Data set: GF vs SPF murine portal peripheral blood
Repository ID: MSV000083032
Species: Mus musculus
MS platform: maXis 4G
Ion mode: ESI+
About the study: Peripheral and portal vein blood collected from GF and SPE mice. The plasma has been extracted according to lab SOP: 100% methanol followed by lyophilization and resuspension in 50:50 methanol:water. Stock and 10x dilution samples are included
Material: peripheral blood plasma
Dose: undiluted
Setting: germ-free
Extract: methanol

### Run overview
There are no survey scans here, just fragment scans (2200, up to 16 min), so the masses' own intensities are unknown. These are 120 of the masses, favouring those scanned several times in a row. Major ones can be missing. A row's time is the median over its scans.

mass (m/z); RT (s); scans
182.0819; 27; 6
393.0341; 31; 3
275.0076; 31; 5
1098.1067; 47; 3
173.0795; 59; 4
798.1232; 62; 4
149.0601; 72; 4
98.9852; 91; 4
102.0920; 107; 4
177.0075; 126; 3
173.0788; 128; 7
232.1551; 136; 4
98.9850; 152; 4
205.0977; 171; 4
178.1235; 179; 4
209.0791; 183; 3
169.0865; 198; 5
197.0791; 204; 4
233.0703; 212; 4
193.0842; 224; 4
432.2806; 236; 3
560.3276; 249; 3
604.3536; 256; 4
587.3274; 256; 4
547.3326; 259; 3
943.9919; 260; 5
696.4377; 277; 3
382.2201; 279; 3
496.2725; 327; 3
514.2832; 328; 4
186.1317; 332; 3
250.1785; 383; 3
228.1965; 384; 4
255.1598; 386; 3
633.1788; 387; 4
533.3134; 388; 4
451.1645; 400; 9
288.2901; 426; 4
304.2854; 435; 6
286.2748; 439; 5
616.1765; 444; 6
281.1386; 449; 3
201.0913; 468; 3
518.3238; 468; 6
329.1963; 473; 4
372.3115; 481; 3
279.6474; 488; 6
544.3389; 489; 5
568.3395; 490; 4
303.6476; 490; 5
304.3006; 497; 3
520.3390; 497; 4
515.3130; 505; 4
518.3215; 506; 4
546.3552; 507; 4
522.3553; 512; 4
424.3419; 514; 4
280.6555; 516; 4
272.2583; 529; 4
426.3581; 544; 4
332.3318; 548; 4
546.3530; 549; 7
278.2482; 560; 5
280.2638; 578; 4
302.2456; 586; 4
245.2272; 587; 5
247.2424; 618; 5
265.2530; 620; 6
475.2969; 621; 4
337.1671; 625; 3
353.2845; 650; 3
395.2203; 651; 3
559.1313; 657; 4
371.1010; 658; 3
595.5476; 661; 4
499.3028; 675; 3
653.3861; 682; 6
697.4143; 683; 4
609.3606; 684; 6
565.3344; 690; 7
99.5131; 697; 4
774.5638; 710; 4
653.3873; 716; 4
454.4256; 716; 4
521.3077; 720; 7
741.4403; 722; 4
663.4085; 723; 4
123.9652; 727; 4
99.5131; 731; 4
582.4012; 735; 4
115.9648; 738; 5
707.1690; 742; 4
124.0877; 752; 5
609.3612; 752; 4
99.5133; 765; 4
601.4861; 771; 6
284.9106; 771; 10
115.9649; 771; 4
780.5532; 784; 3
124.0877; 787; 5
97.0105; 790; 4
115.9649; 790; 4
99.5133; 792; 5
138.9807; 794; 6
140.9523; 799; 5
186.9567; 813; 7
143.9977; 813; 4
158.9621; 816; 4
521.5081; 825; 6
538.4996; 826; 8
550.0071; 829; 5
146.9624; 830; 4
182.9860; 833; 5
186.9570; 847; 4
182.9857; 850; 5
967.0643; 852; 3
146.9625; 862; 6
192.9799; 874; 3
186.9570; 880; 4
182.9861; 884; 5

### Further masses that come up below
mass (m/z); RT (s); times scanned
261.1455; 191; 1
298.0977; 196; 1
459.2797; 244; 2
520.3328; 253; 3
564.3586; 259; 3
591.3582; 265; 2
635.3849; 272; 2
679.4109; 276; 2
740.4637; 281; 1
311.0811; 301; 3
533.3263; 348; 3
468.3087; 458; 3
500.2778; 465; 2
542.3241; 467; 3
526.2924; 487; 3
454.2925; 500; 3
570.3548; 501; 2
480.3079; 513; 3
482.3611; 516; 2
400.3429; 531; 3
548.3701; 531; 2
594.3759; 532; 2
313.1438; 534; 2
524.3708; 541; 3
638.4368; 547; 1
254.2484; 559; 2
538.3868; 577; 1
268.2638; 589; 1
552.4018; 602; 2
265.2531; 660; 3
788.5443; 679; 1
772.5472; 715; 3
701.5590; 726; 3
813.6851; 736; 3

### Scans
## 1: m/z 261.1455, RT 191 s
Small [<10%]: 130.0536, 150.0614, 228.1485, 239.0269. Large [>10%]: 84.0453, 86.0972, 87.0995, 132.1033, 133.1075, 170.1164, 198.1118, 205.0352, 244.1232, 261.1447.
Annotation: Tentatively gamma-Glutamylleucine, CC(C)CC(NC(=O)CCC(N)C(=O)O)C(=O)O or a related isomer (C11H20N2O5, [M+H]+). (p = 0.58). Likely class: Carboxylic acids and derivatives.
Chance of each structure for C11H20N2O5 [M+H]+:
  gamma-Glutamylleucine, CC(C)CC(NC(=O)CCC(N)C(=O)O)C(=O)O, p=32%
  gamma-Glu-Ile, CCC(C)C(NC(=O)CCC(N)C(=O)O)C(=O)O, p=24%
  2-[[(4S)-4-amino-4-carboxybutanoyl]amino]hexanoic acid, CCCCC(NC(=O)CCC(N)C(=O)O)C(=O)O, p=5%
  other, p=39%
Annotated peaks:
  84.0453 C4H6NO+
  86.0972 C5H12N+
  130.0536 C8H6N2+•
  132.1033 C6H14NO2+
  261.1447 precursor

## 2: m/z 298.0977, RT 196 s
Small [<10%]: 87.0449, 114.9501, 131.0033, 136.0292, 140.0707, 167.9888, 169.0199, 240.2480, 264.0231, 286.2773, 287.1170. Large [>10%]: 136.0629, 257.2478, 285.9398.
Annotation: Tentatively 5'-methylthioadenosine, CSCC1OC(n2cnc3c(N)ncnc32)C(O)C1O or a related isomer (C11H15N5O3S, [M+H]+). A better scan would help confirm this. (p = 0.62).
Chance of each structure for C11H15N5O3S [M+H]+:
  5'-methylthioadenosine, CSCC1OC(n2cnc3c(N)ncnc32)C(O)C1O, p=25%
  other, p=75%
Annotated peaks:
  87.0449 C4H7O2+
  136.0629 C5H6N5+
  140.0707 C7H10NO2+

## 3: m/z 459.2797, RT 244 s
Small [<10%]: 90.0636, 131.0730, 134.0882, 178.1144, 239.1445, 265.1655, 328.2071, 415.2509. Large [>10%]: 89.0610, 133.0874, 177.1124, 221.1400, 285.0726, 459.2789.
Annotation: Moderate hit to decaethylene glycol, OCCOCCOCCOCCOCCOCCOCCOCCOCCOCCO; C20H42O11 as [M+H]+. The formula is firmer than the structure.
Annotated peaks:
  89.0610 C4H9O2+
  133.0874 C6H13O3+
  177.1124 C8H17O4+
  221.1400 C10H21O5+
  265.1655 C12H25O6+
  459.2789 precursor

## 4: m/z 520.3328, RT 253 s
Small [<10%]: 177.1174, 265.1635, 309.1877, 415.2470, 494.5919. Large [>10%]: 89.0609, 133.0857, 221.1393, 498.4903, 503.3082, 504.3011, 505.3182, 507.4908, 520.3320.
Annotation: [M+NH4]+ of C22H46O12: undecaethylene glycol, OCCOCCOCCOCCOCCOCCOCCOCCOCCOCCOCCO. (p = 0.94).
Chance of each structure for C22H46O12 [M+NH4]+:
  undecaethylene glycol, OCCOCCOCCOCCOCCOCCOCCOCCOCCOCCOCCO, p=94%
  other, p=6%
Annotated peaks:
  89.0609 C4H9O2+
  133.0857 C6H13O3+
  221.1393 C10H21O5+
  503.3082 C22H47O12+ (loss of NH3)
  504.3011 C21H46NO12+ (loss of CH4)
  520.3320 precursor

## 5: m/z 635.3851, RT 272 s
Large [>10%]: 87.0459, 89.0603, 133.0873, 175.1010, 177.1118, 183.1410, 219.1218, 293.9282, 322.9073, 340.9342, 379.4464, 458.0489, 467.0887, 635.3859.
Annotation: Likely HO-PEG14-OH, OCCOCCOCCOCCOCCOCCOCCOCCOCCOCCOCCOCCOCCOCCO (C28H58O15, [M+H]+). Much of the strong signal is not assigned to this ion.

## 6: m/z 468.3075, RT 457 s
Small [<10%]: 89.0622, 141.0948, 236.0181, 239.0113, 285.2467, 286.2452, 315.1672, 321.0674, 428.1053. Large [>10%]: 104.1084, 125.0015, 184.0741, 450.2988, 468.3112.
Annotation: Fragments are those of a lysophosphatidylcholine. Mass fits LPC 14:0, C22H46NO7P, as [M+H]+.
Annotated peaks:
  104.1084 C5H14NO+
  184.0741 C5H15NO4P+
  450.2988 C22H45NO6P+ (loss of H2O)
  468.3112 precursor

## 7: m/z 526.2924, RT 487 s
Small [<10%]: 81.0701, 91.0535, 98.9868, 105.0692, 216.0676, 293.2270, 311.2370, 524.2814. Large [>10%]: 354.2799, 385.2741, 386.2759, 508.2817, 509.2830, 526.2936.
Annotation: LPE 22:6, C27H44NO7P, [M+H]+; lysophosphatidylethanolamine by its class-specific fragments.
Annotated peaks:
  81.0701 C6H9+
  216.0676 C12H10NO3+
  526.2936 precursor

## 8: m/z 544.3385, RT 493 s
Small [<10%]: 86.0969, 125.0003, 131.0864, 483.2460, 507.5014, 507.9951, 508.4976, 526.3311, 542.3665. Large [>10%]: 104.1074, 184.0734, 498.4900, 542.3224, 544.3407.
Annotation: Lipid: LPC 20:4 (C28H50NO7P, [M+H]+).
Annotated peaks:
  86.0969 C5H12N+
  104.1074 C5H14NO+
  125.0003 C2H6O4P+
  131.0864 C10H11+
  184.0734 C5H15NO4P+
  526.3311 C28H49NO6P+ (loss of H2O)
  544.3407 precursor

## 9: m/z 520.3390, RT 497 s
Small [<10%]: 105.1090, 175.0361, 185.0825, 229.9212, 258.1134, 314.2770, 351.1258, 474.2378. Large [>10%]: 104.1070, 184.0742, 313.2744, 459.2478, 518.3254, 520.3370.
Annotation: Level 3: LPC 18:2 | C26H50NO7P | [M+H]+.
Annotated peaks:
  104.1070 C5H14NO+
  184.0742 C5H15NO4P+
  185.0825 C9H13O4+
  258.1134 C15H16NO3+
  313.2744 C19H37O3+
  520.3370 precursor

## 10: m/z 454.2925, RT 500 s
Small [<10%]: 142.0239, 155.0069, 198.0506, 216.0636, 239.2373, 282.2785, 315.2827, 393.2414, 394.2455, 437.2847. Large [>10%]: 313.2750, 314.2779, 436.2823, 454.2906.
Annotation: lysophosphatidylethanolamine; LPE 16:0; C21H44NO7P; [M+H]+.
Annotated peaks:
  216.0636 C5H15NO6P+
  313.2750 C19H37O3+
  393.2414 C19H38O6P+ (loss of C2H7NO)
  436.2823 C21H43NO6P+ (loss of H2O)
  454.2906 precursor

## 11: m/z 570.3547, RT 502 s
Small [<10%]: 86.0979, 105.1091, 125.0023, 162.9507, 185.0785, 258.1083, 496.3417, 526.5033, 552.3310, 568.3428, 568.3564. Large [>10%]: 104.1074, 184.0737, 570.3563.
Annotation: lysophosphatidylcholine; LPC 22:5; C30H52NO7P; [M+H]+.
Annotated peaks:
  86.0979 C5H12N+
  104.1074 C5H14NO+
  184.0737 C5H15NO4P+
  570.3563 precursor

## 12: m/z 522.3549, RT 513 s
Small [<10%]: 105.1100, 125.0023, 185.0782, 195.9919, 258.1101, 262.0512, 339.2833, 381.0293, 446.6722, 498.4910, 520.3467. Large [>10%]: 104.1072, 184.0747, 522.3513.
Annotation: LPC 18:1, C26H52NO7P, [M+H]+; lysophosphatidylcholine by its class-specific fragments.
Annotated peaks:
  104.1072 C5H14NO+
  184.0747 C5H15NO4P+
  258.1101 C8H21NO6P+

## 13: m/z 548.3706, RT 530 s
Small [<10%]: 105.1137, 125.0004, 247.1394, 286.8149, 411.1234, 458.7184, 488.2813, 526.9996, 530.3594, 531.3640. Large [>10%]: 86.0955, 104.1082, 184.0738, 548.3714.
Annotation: Level 3: LPC 20:2 | C28H54NO7P | [M+H]+.
Annotated peaks:
  104.1082 C5H14NO+
  125.0004 C2H6O4P+
  184.0738 C5H15NO4P+
  548.3714 precursor

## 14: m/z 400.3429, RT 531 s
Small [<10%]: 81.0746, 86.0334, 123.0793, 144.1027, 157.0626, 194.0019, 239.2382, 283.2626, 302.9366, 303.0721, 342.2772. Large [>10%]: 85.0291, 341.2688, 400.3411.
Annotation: [M+H]+ of CAR 16:0, C23H45NO4 (rule-based lipid annotation).
Annotated peaks:
  85.0291 C4H5O2+
  144.1027 C7H14NO2+
  239.2382 C16H31O+
  341.2688 C20H37O4+ (loss of C3H9N)
  400.3411 precursor

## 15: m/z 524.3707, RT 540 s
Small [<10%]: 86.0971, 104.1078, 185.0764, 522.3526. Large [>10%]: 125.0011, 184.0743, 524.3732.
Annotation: [M+H]+ of LPC 18:0, C26H54NO7P (rule-based lipid annotation). The spectrum gives chain length, not branching or attachment site.
Annotated peaks:
  125.0011 C2H6O4P+
  184.0743 C5H15NO4P+
  524.3732 precursor

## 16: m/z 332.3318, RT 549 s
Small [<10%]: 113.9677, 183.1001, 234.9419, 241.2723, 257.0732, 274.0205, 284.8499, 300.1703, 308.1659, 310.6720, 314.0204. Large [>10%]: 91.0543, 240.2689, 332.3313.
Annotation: Tentatively Benzyl-dimethyl-tetradecylammonium, CCCCCCCCCCCCCC[N+](C)(C)Cc1ccccc1 or a related isomer (C23H42N, [M]+).

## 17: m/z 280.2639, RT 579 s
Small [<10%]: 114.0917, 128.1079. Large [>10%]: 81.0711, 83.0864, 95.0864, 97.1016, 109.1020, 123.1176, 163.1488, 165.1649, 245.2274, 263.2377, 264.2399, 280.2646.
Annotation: Likely the lipid FA 18:2 amide (C18H33NO, [M+H]+). (p = 0.74).
Annotated peaks:
  81.0711 C6H9+
  83.0864 C6H11+
  95.0864 C7H11+
  97.1016 C7H13+
  109.1020 C8H13+
  114.0917 C6H12NO+
  123.1176 C9H15+
  128.1079 C7H14NO+
  163.1488 C12H19+
  165.1649 C12H21+
  245.2274 C18H29+ (loss of H2O + NH3)
  263.2377 C18H31O+ (loss of NH3)
  280.2646 precursor

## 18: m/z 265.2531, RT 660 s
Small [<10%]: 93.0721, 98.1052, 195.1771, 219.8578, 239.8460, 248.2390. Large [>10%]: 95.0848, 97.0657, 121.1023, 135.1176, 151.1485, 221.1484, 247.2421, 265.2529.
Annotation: Likely the lipid FA 18:1 (C18H34O2, [M+H-H2O]+).

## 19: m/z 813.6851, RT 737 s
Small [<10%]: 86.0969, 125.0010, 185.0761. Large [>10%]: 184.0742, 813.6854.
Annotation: [M+H]+ of SM 42:2;O2, C47H93N2O6P. (p = 0.98).
Annotated peaks:
  125.0010 C2H6O4P+
  184.0742 C5H15NO4P+
  813.6854 precursor

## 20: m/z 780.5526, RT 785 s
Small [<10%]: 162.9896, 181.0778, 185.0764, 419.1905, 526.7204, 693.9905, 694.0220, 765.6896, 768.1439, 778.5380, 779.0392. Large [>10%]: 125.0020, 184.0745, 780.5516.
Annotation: Level 3: PC 36:5 | C44H78NO8P | [M+H]+.
Annotated peaks:
  184.0745 C5H15NO4P+
  780.5516 precursor

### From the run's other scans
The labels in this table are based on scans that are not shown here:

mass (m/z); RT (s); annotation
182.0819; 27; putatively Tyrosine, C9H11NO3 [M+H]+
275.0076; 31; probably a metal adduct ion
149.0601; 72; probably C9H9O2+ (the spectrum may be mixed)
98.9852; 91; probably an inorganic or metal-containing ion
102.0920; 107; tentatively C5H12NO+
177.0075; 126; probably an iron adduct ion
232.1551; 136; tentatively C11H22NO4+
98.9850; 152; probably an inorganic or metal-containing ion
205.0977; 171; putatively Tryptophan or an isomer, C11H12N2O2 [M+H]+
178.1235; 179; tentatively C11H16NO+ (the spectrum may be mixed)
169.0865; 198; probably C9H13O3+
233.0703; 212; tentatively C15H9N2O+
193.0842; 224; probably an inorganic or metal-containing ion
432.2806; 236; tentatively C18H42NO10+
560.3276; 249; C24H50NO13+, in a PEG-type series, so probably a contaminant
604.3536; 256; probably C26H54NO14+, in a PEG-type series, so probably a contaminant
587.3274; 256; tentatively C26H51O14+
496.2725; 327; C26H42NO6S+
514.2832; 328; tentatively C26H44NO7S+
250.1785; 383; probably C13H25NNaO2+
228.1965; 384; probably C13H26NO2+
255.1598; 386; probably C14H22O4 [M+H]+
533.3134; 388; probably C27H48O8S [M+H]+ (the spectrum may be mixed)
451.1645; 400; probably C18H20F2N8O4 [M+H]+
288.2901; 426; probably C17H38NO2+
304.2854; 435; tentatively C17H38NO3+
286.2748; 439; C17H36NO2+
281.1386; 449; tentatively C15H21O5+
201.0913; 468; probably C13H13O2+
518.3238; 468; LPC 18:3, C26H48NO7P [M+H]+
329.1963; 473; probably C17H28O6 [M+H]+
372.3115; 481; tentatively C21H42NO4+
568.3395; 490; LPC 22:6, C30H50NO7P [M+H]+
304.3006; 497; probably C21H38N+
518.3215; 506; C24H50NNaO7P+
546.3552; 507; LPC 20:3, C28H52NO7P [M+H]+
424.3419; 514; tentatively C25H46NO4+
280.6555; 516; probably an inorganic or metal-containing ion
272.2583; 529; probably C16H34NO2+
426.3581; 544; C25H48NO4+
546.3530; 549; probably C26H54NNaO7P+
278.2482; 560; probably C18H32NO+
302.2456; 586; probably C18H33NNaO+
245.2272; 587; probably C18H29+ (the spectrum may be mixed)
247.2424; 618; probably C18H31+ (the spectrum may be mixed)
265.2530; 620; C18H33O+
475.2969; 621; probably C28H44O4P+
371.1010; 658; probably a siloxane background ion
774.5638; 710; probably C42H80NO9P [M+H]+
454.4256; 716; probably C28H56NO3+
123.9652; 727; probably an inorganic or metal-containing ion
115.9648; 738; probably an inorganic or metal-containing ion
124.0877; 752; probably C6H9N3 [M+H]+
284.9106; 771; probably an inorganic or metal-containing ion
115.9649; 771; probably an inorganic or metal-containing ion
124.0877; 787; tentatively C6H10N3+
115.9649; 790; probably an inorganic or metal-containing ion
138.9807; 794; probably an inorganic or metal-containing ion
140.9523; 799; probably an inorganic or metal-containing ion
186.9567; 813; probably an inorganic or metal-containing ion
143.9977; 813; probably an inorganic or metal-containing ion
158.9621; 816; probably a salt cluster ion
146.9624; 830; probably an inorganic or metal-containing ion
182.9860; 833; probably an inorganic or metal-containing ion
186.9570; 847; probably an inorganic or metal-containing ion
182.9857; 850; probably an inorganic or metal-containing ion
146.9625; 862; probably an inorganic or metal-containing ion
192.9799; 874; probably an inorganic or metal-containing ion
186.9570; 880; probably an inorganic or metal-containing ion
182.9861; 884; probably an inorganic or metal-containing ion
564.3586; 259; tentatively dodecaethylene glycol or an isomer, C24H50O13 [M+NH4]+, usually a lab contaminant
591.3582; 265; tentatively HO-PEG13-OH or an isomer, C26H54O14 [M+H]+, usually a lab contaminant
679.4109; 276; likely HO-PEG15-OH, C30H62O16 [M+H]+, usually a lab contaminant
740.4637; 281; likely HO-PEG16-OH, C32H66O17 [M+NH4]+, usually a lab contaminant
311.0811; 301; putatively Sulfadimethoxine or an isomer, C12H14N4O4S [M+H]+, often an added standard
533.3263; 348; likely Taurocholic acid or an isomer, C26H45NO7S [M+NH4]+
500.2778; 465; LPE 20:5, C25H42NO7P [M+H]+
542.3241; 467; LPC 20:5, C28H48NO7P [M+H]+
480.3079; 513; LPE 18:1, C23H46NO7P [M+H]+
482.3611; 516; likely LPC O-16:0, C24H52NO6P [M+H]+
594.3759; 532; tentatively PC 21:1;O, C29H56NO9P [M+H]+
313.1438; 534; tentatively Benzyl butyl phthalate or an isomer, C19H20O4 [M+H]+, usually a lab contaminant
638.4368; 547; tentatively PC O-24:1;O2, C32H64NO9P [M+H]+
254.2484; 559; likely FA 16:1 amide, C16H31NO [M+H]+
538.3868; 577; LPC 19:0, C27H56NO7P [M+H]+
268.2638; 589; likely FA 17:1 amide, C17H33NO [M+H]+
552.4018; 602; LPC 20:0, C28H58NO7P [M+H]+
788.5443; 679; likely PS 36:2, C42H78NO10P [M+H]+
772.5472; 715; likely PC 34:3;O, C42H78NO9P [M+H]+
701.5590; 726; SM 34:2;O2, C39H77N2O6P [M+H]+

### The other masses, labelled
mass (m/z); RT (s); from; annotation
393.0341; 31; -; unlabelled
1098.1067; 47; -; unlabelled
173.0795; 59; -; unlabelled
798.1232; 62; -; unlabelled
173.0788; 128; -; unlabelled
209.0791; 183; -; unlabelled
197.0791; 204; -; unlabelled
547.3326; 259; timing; probably [M+H]+ of the molecule that gives 564.3586 (tentatively dodecaethylene glycol or an isomer), usually a lab contaminant
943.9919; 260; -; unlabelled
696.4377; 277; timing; probably [M+NH4]+ of the molecule that gives 679.4109 (likely HO-PEG15-OH), usually a lab contaminant
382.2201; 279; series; probably an ethoxylated polymer, one of a series with steps of C2H4O
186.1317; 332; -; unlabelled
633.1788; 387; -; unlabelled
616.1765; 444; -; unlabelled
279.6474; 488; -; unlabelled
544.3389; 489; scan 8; LPC 20:4, C28H50NO7P [M+H]+
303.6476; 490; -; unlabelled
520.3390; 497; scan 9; LPC 18:2, C26H50NO7P [M+H]+
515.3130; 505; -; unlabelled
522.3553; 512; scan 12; LPC 18:1, C26H52NO7P [M+H]+
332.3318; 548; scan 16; tentatively Benzyl-dimethyl-tetradecylammonium or an isomer, C23H42N [M]+, usually a lab contaminant
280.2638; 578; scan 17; likely FA 18:2 amide, C18H33NO [M+H]+
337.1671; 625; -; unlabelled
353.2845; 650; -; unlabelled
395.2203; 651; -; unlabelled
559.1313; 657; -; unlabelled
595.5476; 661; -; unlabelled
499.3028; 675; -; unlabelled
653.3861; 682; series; probably an ethoxylated polymer, one of a series with steps of C2H4O
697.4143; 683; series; probably an ethoxylated polymer, one of a series with steps of C2H4O
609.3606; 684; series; probably an ethoxylated polymer, one of a series with steps of C2H4O
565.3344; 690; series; probably an ethoxylated polymer, one of a series with steps of C2H4O
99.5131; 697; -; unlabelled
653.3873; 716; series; probably an ethoxylated polymer, one of a series with steps of C2H4O
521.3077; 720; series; probably an ethoxylated polymer, one of a series with steps of C2H4O
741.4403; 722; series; probably an ethoxylated polymer, one of a series with steps of C2H4O
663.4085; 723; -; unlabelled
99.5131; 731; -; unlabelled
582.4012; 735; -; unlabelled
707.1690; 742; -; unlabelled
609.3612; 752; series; probably an ethoxylated polymer, one of a series with steps of C2H4O
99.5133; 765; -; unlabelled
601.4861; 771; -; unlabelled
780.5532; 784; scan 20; PC 36:5, C44H78NO8P [M+H]+
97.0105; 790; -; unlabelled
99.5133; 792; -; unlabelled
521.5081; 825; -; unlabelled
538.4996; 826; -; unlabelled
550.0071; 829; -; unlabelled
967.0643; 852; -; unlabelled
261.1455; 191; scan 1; tentatively gamma-Glutamylleucine or an isomer, C11H20N2O5 [M+H]+
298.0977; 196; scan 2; tentatively 5'-methylthioadenosine or an isomer, C11H15N5O3S [M+H]+
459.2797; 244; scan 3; tentatively decaethylene glycol or an isomer, C20H42O11 [M+H]+, usually a lab contaminant
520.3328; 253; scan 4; undecaethylene glycol, C22H46O12 [M+NH4]+, usually a lab contaminant
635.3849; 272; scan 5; likely HO-PEG14-OH, C28H58O15 [M+H]+ (the spectrum may be mixed), usually a lab contaminant
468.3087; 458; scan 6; LPC 14:0, C22H46NO7P [M+H]+
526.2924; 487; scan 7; LPE 22:6, C27H44NO7P [M+H]+
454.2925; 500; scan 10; LPE 16:0, C21H44NO7P [M+H]+
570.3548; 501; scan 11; LPC 22:5, C30H52NO7P [M+H]+
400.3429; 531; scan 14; CAR 16:0, C23H45NO4 [M+H]+
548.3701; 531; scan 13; LPC 20:2, C28H54NO7P [M+H]+
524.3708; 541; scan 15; LPC 18:0, C26H54NO7P [M+H]+
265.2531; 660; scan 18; likely FA 18:1, C18H34O2 [M+H-H2O]+
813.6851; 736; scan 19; SM 42:2;O2, C47H93N2O6P [M+H]+

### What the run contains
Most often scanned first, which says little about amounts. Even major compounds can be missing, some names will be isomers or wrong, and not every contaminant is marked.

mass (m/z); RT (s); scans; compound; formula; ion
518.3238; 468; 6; LPC 18:3; C26H48NO7P; [M+H]+
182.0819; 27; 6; putatively Tyrosine; C9H11NO3; [M+H]+
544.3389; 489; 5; LPC 20:4; C28H50NO7P; [M+H]+
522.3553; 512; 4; LPC 18:1; C26H52NO7P; [M+H]+
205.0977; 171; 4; putatively Tryptophan or an isomer; C11H12N2O2; [M+H]+
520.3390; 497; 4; LPC 18:2; C26H50NO7P; [M+H]+
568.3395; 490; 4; LPC 22:6; C30H50NO7P; [M+H]+
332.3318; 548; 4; tentatively Benzyl-dimethyl-tetradecylammonium or an isomer, usually a lab contaminant; C23H42N; [M]+
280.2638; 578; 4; likely FA 18:2 amide; C18H33NO; [M+H]+
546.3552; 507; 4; LPC 20:3; C28H52NO7P; [M+H]+
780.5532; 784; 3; PC 36:5; C44H78NO8P; [M+H]+
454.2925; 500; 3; LPE 16:0; C21H44NO7P; [M+H]+
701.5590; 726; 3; SM 34:2;O2; C39H77N2O6P; [M+H]+
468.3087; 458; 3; LPC 14:0; C22H46NO7P; [M+H]+
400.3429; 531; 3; CAR 16:0; C23H45NO4; [M+H]+
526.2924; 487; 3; LPE 22:6; C27H44NO7P; [M+H]+
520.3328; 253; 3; undecaethylene glycol, usually a lab contaminant; C22H46O12; [M+NH4]+
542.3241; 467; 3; LPC 20:5; C28H48NO7P; [M+H]+
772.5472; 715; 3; likely PC 34:3;O; C42H78NO9P; [M+H]+
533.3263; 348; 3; likely Taurocholic acid or an isomer; C26H45NO7S; [M+NH4]+
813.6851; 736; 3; SM 42:2;O2; C47H93N2O6P; [M+H]+
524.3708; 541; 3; LPC 18:0; C26H54NO7P; [M+H]+
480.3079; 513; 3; LPE 18:1; C23H46NO7P; [M+H]+
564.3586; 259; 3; tentatively dodecaethylene glycol or an isomer, usually a lab contaminant; C24H50O13; [M+NH4]+
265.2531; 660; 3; likely FA 18:1; C18H34O2; [M+H-H2O]+
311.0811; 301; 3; putatively Sulfadimethoxine or an isomer, often an added standard; C12H14N4O4S; [M+H]+
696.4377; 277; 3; likely HO-PEG15-OH, usually a lab contaminant; C30H62O16; probably [M+NH4]+
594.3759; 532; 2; tentatively PC 21:1;O; C29H56NO9P; [M+H]+
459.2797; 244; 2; tentatively decaethylene glycol or an isomer, usually a lab contaminant; C20H42O11; [M+H]+
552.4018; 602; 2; LPC 20:0; C28H58NO7P; [M+H]+
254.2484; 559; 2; likely FA 16:1 amide; C16H31NO; [M+H]+
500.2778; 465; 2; LPE 20:5; C25H42NO7P; [M+H]+
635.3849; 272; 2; likely HO-PEG14-OH (the spectrum may be mixed), usually a lab contaminant; C28H58O15; [M+H]+
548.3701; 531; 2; LPC 20:2; C28H54NO7P; [M+H]+
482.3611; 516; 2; likely LPC O-16:0; C24H52NO6P; [M+H]+
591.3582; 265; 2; tentatively HO-PEG13-OH or an isomer, usually a lab contaminant; C26H54O14; [M+H]+
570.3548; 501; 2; LPC 22:5; C30H52NO7P; [M+H]+
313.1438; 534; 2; tentatively Benzyl butyl phthalate or an isomer, usually a lab contaminant; C19H20O4; [M+H]+
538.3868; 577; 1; LPC 19:0; C27H56NO7P; [M+H]+
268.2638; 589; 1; likely FA 17:1 amide; C17H33NO; [M+H]+
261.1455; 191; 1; tentatively gamma-Glutamylleucine or an isomer; C11H20N2O5; [M+H]+
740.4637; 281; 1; likely HO-PEG16-OH, usually a lab contaminant; C32H66O17; [M+NH4]+
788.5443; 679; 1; likely PS 36:2; C42H78NO10P; [M+H]+
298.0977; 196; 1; tentatively 5'-methylthioadenosine or an isomer; C11H15N5O3S; [M+H]+
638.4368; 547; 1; tentatively PC O-24:1;O2; C32H64NO9P; [M+H]+